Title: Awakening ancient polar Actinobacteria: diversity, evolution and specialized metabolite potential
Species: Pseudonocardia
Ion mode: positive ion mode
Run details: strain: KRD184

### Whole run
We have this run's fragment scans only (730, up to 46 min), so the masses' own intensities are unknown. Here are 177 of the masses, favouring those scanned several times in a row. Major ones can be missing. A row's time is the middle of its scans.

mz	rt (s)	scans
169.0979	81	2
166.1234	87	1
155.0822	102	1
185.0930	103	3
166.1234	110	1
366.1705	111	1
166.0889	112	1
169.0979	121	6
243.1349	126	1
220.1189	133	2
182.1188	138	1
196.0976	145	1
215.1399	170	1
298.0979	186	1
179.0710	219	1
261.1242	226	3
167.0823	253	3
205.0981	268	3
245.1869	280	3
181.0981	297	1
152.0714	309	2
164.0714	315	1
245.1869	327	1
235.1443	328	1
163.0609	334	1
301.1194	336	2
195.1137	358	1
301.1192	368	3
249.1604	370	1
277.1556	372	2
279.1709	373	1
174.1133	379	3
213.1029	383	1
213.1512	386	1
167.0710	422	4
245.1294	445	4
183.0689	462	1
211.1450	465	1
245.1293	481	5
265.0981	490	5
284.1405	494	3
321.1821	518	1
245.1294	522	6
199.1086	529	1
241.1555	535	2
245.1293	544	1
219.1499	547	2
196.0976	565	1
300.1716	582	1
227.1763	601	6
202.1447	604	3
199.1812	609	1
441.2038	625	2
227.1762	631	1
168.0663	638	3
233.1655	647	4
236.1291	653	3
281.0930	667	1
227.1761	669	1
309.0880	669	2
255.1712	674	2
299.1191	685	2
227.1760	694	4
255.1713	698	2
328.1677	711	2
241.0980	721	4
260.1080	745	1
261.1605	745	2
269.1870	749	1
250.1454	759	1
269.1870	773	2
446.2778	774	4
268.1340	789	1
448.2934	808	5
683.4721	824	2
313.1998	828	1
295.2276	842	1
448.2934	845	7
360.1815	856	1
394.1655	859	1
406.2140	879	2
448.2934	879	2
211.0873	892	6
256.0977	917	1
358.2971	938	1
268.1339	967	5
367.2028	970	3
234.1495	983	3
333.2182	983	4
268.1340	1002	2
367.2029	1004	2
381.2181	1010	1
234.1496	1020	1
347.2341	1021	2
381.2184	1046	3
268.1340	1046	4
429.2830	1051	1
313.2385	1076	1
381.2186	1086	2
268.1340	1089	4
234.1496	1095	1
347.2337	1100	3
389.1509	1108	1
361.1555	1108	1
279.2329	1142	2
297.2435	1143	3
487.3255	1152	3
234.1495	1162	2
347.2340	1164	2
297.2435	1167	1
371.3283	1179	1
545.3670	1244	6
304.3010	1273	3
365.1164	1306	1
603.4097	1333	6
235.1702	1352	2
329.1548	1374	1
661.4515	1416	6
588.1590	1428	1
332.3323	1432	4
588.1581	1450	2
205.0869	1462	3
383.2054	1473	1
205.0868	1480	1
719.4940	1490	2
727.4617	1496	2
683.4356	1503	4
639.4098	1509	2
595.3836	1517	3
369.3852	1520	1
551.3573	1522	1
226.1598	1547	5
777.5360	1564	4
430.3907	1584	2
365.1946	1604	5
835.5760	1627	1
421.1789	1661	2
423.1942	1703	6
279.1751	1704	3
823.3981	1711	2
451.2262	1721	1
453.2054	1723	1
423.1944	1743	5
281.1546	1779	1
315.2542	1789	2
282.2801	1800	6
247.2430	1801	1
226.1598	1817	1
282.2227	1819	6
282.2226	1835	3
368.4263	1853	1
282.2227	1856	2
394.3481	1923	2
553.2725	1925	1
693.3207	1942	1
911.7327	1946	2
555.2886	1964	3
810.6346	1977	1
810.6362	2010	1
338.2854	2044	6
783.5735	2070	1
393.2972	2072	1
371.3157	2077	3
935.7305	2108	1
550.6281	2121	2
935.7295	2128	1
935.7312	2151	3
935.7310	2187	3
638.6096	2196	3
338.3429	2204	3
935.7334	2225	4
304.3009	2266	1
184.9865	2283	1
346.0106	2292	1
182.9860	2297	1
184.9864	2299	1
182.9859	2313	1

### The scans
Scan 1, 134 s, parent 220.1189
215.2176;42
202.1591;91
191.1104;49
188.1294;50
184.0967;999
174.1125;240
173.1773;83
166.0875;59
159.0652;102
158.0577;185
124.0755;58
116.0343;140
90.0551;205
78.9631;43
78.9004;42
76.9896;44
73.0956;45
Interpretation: [M+H]+ of C9H17NO5: pantothenic acid, CC(C)(CO)C(O)C(=O)NCCC(=O)O, or an isomer much like it.
Candidates for C9H17NO5 [M+H]+, with the chance of each: pantothenic acid, CC(C)(CO)C(O)C(=O)NCCC(=O)O, p=0.43; something else, p=0.57
Peak formulas, by exact mass: 90.0551: C3H8NO2+ (loss of C6H10O3); 116.0343: C4H6NO3+ (loss of C5H12O2); 124.0755: C7H10NO+; 159.0652: C7H11O4+ (loss of C2H7NO); 166.0875: C9H12NO2+ (loss of 3 H2O); 174.1125: C8H16NO3+ (loss of CH2O2); 184.0967: C9H14NO3+ (loss of 2 H2O)

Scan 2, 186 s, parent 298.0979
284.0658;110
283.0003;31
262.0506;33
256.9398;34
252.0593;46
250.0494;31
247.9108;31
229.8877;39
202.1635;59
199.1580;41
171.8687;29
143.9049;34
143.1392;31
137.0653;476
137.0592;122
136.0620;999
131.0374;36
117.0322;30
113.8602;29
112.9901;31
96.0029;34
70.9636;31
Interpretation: Likely 5'-methylthioadenosine, CSCC1OC(n2cnc3c(N)ncnc32)C(O)C1O (C11H15N5O3S, [M+H]+). Likely class: 5'-deoxyribonucleosides. A better scan would help confirm this.
Candidates for C11H15N5O3S [M+H]+, with the chance of each: 5'-methylthioadenosine, CSCC1OC(n2cnc3c(N)ncnc32)C(O)C1O, p=0.89; something else, p=0.11
Peak formulas, by exact mass: 136.0620: C5H6N5+ protonated adenine; 137.0592: C8H9O2+ (loss of C3H7N5OS)

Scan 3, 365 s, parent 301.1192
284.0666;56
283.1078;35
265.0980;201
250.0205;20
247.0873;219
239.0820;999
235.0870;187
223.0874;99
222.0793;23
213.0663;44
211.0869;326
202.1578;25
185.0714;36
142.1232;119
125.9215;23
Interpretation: Tentatively 3,4,5-trihydroxy-1-(9H-pyrido[3,4-b]indol-1-yl)pentan-1-one, O=C(CC(O)C(O)CO)c1nccc2c1[nH]c1ccccc12 (C16H16N2O4, [M+H]+). Likely class: Harmala alkaloids.
Candidates for C16H16N2O4 [M+H]+, with the chance of each: 3,4,5-trihydroxy-1-(9H-pyrido[3,4-b]indol-1-yl)pentan-1-one, O=C(CC(O)C(O)CO)c1nccc2c1[nH]c1ccccc12, p=0.54; 3,4,5-trihydroxy-2-(9H-pyrido[3,4-b]indol-1-yl)pentanal, O=CC(c1nccc2c1[nH]c1ccccc12)C(O)C(O)CO, p=0.08; something else, p=0.38
Peak formulas, by exact mass: 211.0869: C13H11N2O+ (loss of C3H6O3); 213.0663: C12H9N2O2+ (loss of C4H8O2); 223.0874: C14H11N2O+ (loss of C2H6O3); 235.0870: C15H11N2O+; 239.0820: C14H11N2O2+ (loss of C2H6O2); 247.0873: C16H11N2O+ (loss of 3 H2O); 265.0980: C16H13N2O2+ (loss of 2 H2O)

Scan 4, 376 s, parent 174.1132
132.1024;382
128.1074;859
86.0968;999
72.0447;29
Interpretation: Tentatively N-acetyl-l-leucine, CC(=O)NC(CC(C)C)C(=O)O or a related isomer (C8H15NO3, [M+H]+). Likely class: Carboxylic acids and derivatives.
Peak formulas, by exact mass: 86.0968: C5H12N+ (loss of C3H4O3); 128.1074: C7H14NO+ (loss of CH2O2); 132.1024: C6H14NO2+ (loss of C2H2O)

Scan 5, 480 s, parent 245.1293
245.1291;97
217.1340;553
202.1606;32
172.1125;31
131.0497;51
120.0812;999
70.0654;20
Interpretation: [M+H]+ of C14H16N2O2: cyclo(L-Phe-D-Pro), O=C1NC(Cc2ccccc2)C(=O)N2CCCC12, or an isomer much like it. Likely class: Carboxylic acids and derivatives.
Peak formulas, by exact mass: 120.0812: C8H10N+ (loss of C6H7NO2); 131.0497: C9H7O+ (loss of C5H10N2O); 217.1340: C13H17N2O+ (loss of CO); 245.1291: precursor

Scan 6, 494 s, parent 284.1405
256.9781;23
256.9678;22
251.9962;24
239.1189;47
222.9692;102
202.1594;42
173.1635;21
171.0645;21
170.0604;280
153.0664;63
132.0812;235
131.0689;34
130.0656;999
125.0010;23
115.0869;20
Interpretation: Tentative: cyclo(L-Trp-L-Pro) (C16H17N3O2, [M+H]+), O=C1NC(Cc2c[nH]c3ccccc23)C(=O)N2CCCC12, or a close isomer. Class: Carboxylic acids and derivatives.
Peak formulas, by exact mass: 115.0869: C5H11N2O+ (loss of C11H7NO); 130.0656: C9H8N+ (loss of C7H10N2O2); 132.0812: C9H10N+ (loss of C7H8N2O2); 153.0664: C7H9N2O2+ (loss of C9H9N); 170.0604: C11H8NO+ (loss of C5H10N2O); 239.1189: C15H15N2O+ (loss of CH3NO)

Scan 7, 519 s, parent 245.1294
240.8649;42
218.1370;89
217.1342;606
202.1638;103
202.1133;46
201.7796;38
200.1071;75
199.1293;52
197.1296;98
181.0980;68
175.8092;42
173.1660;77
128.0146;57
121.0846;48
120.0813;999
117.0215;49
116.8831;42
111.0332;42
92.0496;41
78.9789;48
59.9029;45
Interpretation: [M+H]+ of C14H16N2O2: cyclo(L-Phe-D-Pro), O=C1NC(Cc2ccccc2)C(=O)N2CCCC12, or an isomer much like it. Likely class: Carboxylic acids and derivatives.
Peak formulas, by exact mass: 92.0496: C6H6N+ (loss of C8H11NO2); 120.0813: C8H10N+ (loss of C6H7NO2); 181.0980: C9H13N2O2+ (loss of C5H4); 200.1071: C13H14NO+ (loss of CH3NO); 217.1342: C13H17N2O+ (loss of CO)

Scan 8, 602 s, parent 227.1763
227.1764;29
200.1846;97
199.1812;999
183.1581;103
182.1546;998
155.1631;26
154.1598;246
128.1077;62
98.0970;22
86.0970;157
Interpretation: Ion C12H23N2O2+, likely [M+H]+ of C12H22N2O2; structure open. Likely class: Carboxylic acids and derivatives.
Candidates for C12H22N2O2 [M+H]+, with the chance of each: Cyclo(L-leucyl-leucyl), CC(C)CC1NC(=O)C(CC(C)C)NC1=O, p=0.28; Cyclo-(Leu-Ile), CCC(C)C1N=C(O)C(CC(C)C)N=C1O, p=0.14; cyclo(L-isoleucyl-isoleucyl), CCC(C)C1NC(=O)C(C(C)CC)NC1=O, p=0.07; something else, p=0.51
Peak formulas, by exact mass: 86.0970: C5H12N+ (loss of C7H11NO2); 128.1077: C7H14NO+ (loss of C5H9NO); 154.1598: C10H20N+ (loss of C2H3NO2); 182.1546: C11H20NO+ (loss of CH3NO); 199.1812: C11H23N2O+ (loss of CO); 227.1764: precursor

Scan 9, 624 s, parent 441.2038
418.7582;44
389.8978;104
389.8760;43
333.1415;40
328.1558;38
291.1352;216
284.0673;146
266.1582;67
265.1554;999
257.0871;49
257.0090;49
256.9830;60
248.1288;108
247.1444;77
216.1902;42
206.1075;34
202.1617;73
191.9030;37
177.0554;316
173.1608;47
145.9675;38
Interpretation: Tentatively Diferuloyl putrescine, COc1cc(C=CC(=O)NCCCCNC(=O)C=Cc2ccc(O)c(OC)c2)ccc1O (C24H28N2O6, [M+H]+). Likely class: Cinnamic acids and derivatives.
Candidates for C24H28N2O6 [M+H]+, with the chance of each: Diferuloyl putrescine, COc1cc(C=CC(=O)NCCCCNC(=O)C=Cc2ccc(O)c(OC)c2)ccc1O, p=0.55; COc1ccc(C=CC(=O)NCCCCNC(=O)C=Cc2ccc(OC)c(O)c2)cc1O, p=0.04; something else, p=0.41
Peak formulas, by exact mass: 177.0554: C10H9O3+; 247.1444: C14H19N2O2+ (loss of C10H10O4); 248.1288: C14H18NO3+ (loss of C10H11NO3); 265.1554: C14H21N2O3+ (loss of C10H8O3); 291.1352: C15H19N2O4+ (loss of C9H10O2)

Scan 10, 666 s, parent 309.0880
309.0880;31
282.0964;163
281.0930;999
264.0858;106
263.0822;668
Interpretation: Likely Flazin, O=C(O)c1cc2c([nH]c3ccccc32)c(-c2ccc(CO)o2)n1 (C17H12N2O4, [M+H]+).
Candidates for C17H12N2O4 [M+H]+, with the chance of each: Flazin, O=C(O)c1cc2c([nH]c3ccccc32)c(-c2ccc(CO)o2)n1, p=0.76; something else, p=0.24
Peak formulas, by exact mass: 263.0822: C16H11N2O2+ (loss of CH2O2); 281.0930: C16H13N2O3+ (loss of CO); 309.0880: precursor

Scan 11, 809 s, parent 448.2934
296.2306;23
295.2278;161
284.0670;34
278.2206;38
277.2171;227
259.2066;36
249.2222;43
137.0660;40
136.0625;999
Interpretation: Ion C23H38N5O4+, likely [M+H]+ of C23H37N5O4; structure open.
Peak formulas, by exact mass: 136.0625: C5H6N5+; 249.2222: C17H29O+ (loss of C6H9N5O3); 277.2171: C18H29O2+ (loss of C5H9N5O2); 295.2278: C18H31O3+ (loss of C5H7N5O)

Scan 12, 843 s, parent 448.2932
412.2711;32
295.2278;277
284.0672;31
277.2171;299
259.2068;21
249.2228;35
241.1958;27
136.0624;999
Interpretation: Ion C23H38N5O4+, likely [M+H]+ of C23H37N5O4; structure open.
Peak formulas, by exact mass: 136.0624: C5H6N5+; 277.2171: C18H29O2+ (loss of C5H9N5O2); 295.2278: C18H31O3+ (loss of C5H7N5O)

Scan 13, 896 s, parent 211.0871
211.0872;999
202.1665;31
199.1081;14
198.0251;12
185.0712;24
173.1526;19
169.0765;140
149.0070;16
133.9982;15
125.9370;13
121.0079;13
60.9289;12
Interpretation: Ion C13H11N2O+, likely [M+H]+ of C13H10N2O; structure open.
Candidates for C13H10N2O [M+H]+, with the chance of each: 1-acetyl beta carboline, CC(=O)c1nccc2c1[nH]c1ccccc12, p=0.20; 1-(9H-pyrido[3,4-b]indol-3-yl)ethanone, CC(=O)c1cc2c(cn1)[nH]c1ccccc12, p=0.04; 1-pyrido[4,3-b]indol-5-ylethanone, CC(=O)n1c2ccccc2c2cnccc21, p=0.03; something else, p=0.73
Peak formulas, by exact mass: 169.0765: C11H9N2+ (loss of C2H2O); 185.0712: C11H9N2O+ (loss of C2H2); 211.0872: precursor

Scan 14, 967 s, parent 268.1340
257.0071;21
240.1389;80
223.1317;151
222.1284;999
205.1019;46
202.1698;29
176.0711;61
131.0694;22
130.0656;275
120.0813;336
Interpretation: Ion C17H18NO2+, likely [M+H]+ of C17H17NO2; structure open.
Candidates for C17H17NO2 [M+H]+, with the chance of each: 2-(1,3-dihydroisoindol-2-yl)-3-phenylpropanoic acid, O=C(O)C(Cc1ccccc1)N1Cc2ccccc2C1, p=0.17; 1-benzyl-1,2,3,4-tetrahydroisoquinoline-3-carboxylic acid, O=C(O)C1Cc2ccccc2C(Cc2ccccc2)N1, p=0.06; O=C(O)C(Cc1ccccc1)NC=Cc1ccccc1 (in silico), p=0.03; something else, p=0.74
Peak formulas, by exact mass: 120.0813: C8H10N+ (loss of C9H8O2); 130.0656: C9H8N+ (loss of C8H10O2); 176.0711: C10H10NO2+ (loss of C7H8); 205.1019: C16H13+ (loss of CH5NO2); 222.1284: C16H16N+ (loss of CH2O2); 240.1389: C16H18NO+ (loss of CO)

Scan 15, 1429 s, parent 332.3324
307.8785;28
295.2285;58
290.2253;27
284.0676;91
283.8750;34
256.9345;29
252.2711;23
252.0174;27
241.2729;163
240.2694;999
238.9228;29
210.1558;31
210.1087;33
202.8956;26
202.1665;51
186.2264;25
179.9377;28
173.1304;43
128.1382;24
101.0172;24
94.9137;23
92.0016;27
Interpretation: Likely Benzyl-dimethyl-tetradecylammonium, CCCCCCCCCCCCCC[N+](C)(C)Cc1ccccc1 or a close isomer (C23H42N, [M]+). Likely class: Benzene and substituted derivatives. A better scan would help confirm this.
Peak formulas, by exact mass: 240.2694: C16H34N+ (loss of C7H8)

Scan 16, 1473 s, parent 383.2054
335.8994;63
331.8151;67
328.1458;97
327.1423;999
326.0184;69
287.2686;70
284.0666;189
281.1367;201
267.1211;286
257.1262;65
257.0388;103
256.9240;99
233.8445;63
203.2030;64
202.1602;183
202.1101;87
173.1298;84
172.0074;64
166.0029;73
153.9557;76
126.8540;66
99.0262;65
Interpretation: Tentatively Tributyl citrate, CCCCOC(=O)CC(O)(CC(=O)OCCCC)C(=O)OCCCC (C18H32O7, [M+Na]+). Likely class: Carboxylic acids and derivatives.
Candidates for C18H32O7 [M+Na]+, with the chance of each: Tributyl citrate, CCCCOC(=O)CC(O)(CC(=O)OCCCC)C(=O)OCCCC, p=0.61; C#CCOCCOCCOCCOCCOCCC(=O)OC(C)(C)C, p=0.07; tris(2-methylpropyl) 2-hydroxypropane-1,2,3-tricarboxylate, CC(C)COC(=O)CC(O)(CC(=O)OCC(C)C)C(=O)OCC(C)C, p=0.04; tributan-2-yl 2-hydroxypropane-1,2,3-tricarboxylate, CCC(C)OC(=O)CC(O)(CC(=O)OC(C)CC)C(=O)OC(C)CC, p=0.04; something else, p=0.24
Peak formulas, by exact mass: 267.1211: C12H20NaO5+ (loss of C6H12O2); 281.1367: C13H22NaO5+ (loss of C5H10O2); 327.1423: C14H24NaO7+ (loss of C4H8)

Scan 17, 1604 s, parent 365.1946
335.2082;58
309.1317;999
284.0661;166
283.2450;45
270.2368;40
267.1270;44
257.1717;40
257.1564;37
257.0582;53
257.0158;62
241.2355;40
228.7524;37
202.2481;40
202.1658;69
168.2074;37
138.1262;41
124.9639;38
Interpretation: Ion C18H30NaO6+, likely [M+Na]+ of C18H30O6; structure open. A better scan would help confirm this.
Candidates for C18H30O6 [M+Na]+, with the chance of each: tributyl (Z)-prop-1-ene-1,2,3-tricarboxylate, CCCCOC(=O)C=C(CC(=O)OCCCC)C(=O)OCCCC, p=0.26; tris(2-methylpropyl) (E)-prop-1-ene-1,2,3-tricarboxylate, CC(C)COC(=O)C=C(CC(=O)OCC(C)C)C(=O)OCC(C)C, p=0.06; tributyl cyclopropane-1,2,3-tricarboxylate, CCCCOC(=O)C1C(C(=O)OCCCC)C1C(=O)OCCCC, p=0.06; tris(2-methylpropyl) cyclopropane-1,2,3-tricarboxylate, CC(C)COC(=O)C1C(C(=O)OCC(C)C)C1C(=O)OCC(C)C, p=0.03; something else, p=0.59
Peak formulas, by exact mass: 309.1317: C14H22NaO6+ (loss of C4H8)

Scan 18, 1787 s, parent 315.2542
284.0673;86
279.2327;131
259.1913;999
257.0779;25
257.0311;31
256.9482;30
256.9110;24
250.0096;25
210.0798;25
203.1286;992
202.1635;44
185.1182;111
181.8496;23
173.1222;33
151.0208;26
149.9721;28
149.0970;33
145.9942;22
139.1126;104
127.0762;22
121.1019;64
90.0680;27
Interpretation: Likely Dibutyl sebacate, CCCCOC(=O)CCCCCCCCC(=O)OCCCC (C18H34O4, [M+H]+). Likely class: Fatty Acyls.
Candidates for C18H34O4 [M+H]+, with the chance of each: Dibutyl sebacate, CCCCOC(=O)CCCCCCCCC(=O)OCCCC, p=0.84; something else, p=0.16
Peak formulas, by exact mass: 121.1019: C9H13+; 139.1126: C9H15O+ (loss of C9H20O3); 185.1182: C10H17O3+ (loss of C8H18O); 203.1286: C10H19O4+ (loss of C8H16); 259.1913: C14H27O4+ (loss of C4H8); 279.2327: C18H31O2+ (loss of 2 H2O)

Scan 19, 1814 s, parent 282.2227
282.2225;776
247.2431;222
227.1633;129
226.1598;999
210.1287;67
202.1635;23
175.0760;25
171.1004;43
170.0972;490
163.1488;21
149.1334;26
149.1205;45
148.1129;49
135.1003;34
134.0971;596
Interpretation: Ion C20H28N+, likely [M+H]+ of C20H27N; structure open. Likely class: Benzene and substituted derivatives.
Candidates for C20H27N [M+H]+, with the chance of each: DBDPA, CC(C)(C)c1ccc(Nc2ccc(C(C)(C)C)cc2)cc1, p=0.29; something else, p=0.71
Peak formulas, by exact mass: 134.0971: C9H12N+ (loss of C11H16); 148.1129: C10H14N+ (loss of C10H14); 170.0972: C12H12N+ (loss of C8H16); 210.1287: C15H16N+ (loss of C5H12); 226.1598: C16H20N+ (loss of C4H8); 282.2225: precursor

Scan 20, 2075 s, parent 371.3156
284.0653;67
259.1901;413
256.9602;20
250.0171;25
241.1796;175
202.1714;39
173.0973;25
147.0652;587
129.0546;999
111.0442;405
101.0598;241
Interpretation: Level 3: C22H42O4 | [M+H]+ | Di(2-ethylhexyl) adipate or isomer | CCCCC(CC)COC(=O)CCCCC(=O)OCC(CC)CCCC. Belongs to Fatty Acyls.
Peak formulas, by exact mass: 101.0598: C5H9O2+; 111.0442: C6H7O2+; 129.0546: C6H9O3+; 147.0652: C6H11O4+; 241.1796: C14H25O3+ (loss of C8H18O); 259.1901: C14H27O4+ (loss of C8H16)

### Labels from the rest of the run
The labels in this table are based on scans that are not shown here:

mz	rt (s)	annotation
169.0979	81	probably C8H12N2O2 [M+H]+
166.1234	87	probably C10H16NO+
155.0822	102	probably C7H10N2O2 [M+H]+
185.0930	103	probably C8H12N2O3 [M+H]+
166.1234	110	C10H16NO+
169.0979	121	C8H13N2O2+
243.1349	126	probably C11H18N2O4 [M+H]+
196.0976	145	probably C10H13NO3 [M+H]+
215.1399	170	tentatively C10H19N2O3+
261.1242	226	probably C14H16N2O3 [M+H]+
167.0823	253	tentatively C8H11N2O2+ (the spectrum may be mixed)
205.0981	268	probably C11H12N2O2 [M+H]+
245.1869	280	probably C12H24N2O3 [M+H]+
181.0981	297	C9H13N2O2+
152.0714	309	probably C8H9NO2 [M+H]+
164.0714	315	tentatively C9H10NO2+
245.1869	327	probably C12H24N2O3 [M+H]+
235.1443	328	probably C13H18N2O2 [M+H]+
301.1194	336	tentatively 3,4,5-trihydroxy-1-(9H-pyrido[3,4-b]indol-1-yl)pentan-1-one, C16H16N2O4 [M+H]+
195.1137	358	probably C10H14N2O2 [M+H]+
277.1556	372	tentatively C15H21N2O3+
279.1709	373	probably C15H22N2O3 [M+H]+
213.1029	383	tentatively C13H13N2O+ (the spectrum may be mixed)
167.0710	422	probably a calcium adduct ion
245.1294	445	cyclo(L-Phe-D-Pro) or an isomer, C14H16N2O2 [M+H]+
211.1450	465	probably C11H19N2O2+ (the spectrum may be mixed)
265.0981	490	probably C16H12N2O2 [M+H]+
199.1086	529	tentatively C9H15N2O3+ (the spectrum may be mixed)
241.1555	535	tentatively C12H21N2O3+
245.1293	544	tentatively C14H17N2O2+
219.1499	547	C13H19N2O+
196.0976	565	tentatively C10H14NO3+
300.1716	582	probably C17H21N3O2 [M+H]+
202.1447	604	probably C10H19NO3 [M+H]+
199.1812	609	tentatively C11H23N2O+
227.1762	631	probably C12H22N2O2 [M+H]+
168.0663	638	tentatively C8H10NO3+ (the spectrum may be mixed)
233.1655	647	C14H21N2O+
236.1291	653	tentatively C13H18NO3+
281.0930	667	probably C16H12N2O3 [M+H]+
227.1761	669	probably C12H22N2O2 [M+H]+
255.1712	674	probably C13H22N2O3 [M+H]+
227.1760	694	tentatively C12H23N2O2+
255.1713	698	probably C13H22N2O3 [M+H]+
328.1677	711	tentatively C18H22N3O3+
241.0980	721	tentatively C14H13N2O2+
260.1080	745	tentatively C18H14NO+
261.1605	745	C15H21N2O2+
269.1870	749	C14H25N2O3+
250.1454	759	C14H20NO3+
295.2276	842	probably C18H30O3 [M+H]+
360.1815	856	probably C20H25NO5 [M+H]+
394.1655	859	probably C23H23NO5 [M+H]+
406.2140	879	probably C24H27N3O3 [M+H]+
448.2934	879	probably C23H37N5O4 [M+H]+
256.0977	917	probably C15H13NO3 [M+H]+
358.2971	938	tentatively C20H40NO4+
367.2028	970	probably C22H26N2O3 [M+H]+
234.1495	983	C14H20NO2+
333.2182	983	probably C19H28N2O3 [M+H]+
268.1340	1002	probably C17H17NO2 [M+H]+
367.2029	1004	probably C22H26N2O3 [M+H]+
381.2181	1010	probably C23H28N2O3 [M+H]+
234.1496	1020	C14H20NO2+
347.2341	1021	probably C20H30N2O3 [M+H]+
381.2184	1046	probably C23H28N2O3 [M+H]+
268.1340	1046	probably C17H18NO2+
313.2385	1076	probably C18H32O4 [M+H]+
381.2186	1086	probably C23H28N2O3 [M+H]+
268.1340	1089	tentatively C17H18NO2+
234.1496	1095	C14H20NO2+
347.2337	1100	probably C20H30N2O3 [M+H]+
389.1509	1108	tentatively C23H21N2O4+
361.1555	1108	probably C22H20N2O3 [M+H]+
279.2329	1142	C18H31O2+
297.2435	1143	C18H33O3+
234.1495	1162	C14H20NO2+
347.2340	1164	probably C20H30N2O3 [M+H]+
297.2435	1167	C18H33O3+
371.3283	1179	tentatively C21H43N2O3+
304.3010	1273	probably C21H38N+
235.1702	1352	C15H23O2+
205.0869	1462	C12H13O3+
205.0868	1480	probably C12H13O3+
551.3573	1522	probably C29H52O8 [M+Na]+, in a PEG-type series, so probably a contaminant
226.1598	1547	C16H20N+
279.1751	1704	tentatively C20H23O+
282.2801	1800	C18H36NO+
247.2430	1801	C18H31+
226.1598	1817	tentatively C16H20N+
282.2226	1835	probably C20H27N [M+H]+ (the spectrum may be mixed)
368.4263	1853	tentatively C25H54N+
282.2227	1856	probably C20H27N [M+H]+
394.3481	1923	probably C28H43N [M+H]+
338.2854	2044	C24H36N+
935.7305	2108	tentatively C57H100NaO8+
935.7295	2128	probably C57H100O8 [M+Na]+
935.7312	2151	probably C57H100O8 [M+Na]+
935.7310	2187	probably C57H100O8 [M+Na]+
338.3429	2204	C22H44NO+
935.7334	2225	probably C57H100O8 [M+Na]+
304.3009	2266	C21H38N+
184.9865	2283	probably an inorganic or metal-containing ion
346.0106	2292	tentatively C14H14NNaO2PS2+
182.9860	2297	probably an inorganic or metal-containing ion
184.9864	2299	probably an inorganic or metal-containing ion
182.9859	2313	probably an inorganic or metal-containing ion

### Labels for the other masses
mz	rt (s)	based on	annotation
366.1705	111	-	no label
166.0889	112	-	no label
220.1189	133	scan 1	pantothenic acid or an isomer, C9H17NO5 [M+H]+
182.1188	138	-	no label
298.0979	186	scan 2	likely 5'-methylthioadenosine, C11H15N5O3S [M+H]+
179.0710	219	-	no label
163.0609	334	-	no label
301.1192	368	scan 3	tentatively 3,4,5-trihydroxy-1-(9H-pyrido[3,4-b]indol-1-yl)pentan-1-one, C16H16N2O4 [M+H]+
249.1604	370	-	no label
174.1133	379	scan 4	tentatively N-acetyl-l-leucine or an isomer, C8H15NO3 [M+H]+
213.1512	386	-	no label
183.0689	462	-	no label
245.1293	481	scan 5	cyclo(L-Phe-D-Pro) or an isomer, C14H16N2O2 [M+H]+
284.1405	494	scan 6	tentatively cyclo(L-Trp-L-Pro) or an isomer, C16H17N3O2 [M+H]+
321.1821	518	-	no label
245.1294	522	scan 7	cyclo(L-Phe-D-Pro) or an isomer, C14H16N2O2 [M+H]+
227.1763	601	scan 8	probably C12H22N2O2 [M+H]+
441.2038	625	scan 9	tentatively Diferuloyl putrescine, C24H28N2O6 [M+H]+
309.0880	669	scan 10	likely Flazin, C17H12N2O4 [M+H]+
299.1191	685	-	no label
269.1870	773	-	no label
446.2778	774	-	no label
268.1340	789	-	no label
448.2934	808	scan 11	probably C23H37N5O4 [M+H]+
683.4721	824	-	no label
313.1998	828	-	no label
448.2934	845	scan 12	probably C23H37N5O4 [M+H]+
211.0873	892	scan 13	probably C13H10N2O [M+H]+
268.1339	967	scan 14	probably C17H17NO2 [M+H]+
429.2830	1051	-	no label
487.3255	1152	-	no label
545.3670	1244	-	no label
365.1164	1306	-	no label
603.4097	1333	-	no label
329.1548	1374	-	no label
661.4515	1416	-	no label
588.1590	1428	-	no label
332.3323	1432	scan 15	likely Benzyl-dimethyl-tetradecylammonium or an isomer, C23H42N [M]+, usually a lab contaminant
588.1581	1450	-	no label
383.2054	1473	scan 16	tentatively Tributyl citrate, C18H32O7 [M+Na]+, usually a lab contaminant
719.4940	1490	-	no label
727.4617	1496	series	likely a PEG-type polymer or detergent, one of a series 44.026 Da apart in neutral mass
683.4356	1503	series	likely a PEG-type polymer or detergent, one of a series 44.026 Da apart in neutral mass
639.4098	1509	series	likely a PEG-type polymer or detergent, one of a series 44.026 Da apart in neutral mass
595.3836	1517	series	likely a PEG-type polymer or detergent, one of a series 44.026 Da apart in neutral mass
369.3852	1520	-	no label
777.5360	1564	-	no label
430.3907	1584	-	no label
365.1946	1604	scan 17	probably C18H30O6 [M+Na]+
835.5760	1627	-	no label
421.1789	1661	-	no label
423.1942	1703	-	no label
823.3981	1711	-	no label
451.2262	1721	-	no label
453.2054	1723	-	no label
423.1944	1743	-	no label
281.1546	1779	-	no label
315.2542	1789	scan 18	likely Dibutyl sebacate, C18H34O4 [M+H]+, usually a lab contaminant
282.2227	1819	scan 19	probably C20H27N [M+H]+
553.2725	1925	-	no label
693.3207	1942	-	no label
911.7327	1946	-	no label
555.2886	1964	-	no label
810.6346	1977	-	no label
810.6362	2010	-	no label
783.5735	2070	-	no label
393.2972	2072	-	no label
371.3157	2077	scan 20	tentatively Di(2-ethylhexyl) adipate or an isomer, C22H42O4 [M+H]+, usually a lab contaminant
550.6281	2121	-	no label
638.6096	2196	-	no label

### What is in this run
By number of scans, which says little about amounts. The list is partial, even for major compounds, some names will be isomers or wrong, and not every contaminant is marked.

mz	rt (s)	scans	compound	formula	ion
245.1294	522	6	cyclo(L-Phe-D-Pro) or an isomer	C14H16N2O2	[M+H]+
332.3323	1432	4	likely Benzyl-dimethyl-tetradecylammonium or an isomer, usually a lab contaminant	C23H42N	[M]+
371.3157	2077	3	tentatively Di(2-ethylhexyl) adipate or an isomer, usually a lab contaminant	C22H42O4	[M+H]+
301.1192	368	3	tentatively 3,4,5-trihydroxy-1-(9H-pyrido[3,4-b]indol-1-yl)pentan-1-one	C16H16N2O4	[M+H]+
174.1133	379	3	tentatively N-acetyl-l-leucine or an isomer	C8H15NO3	[M+H]+
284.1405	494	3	tentatively cyclo(L-Trp-L-Pro) or an isomer	C16H17N3O2	[M+H]+
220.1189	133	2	pantothenic acid or an isomer	C9H17NO5	[M+H]+
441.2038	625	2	tentatively Diferuloyl putrescine	C24H28N2O6	[M+H]+
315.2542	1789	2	likely Dibutyl sebacate, usually a lab contaminant	C18H34O4	[M+H]+
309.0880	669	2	likely Flazin	C17H12N2O4	[M+H]+
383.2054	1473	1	tentatively Tributyl citrate, usually a lab contaminant	C18H32O7	[M+Na]+
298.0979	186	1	likely 5'-methylthioadenosine	C11H15N5O3S	[M+H]+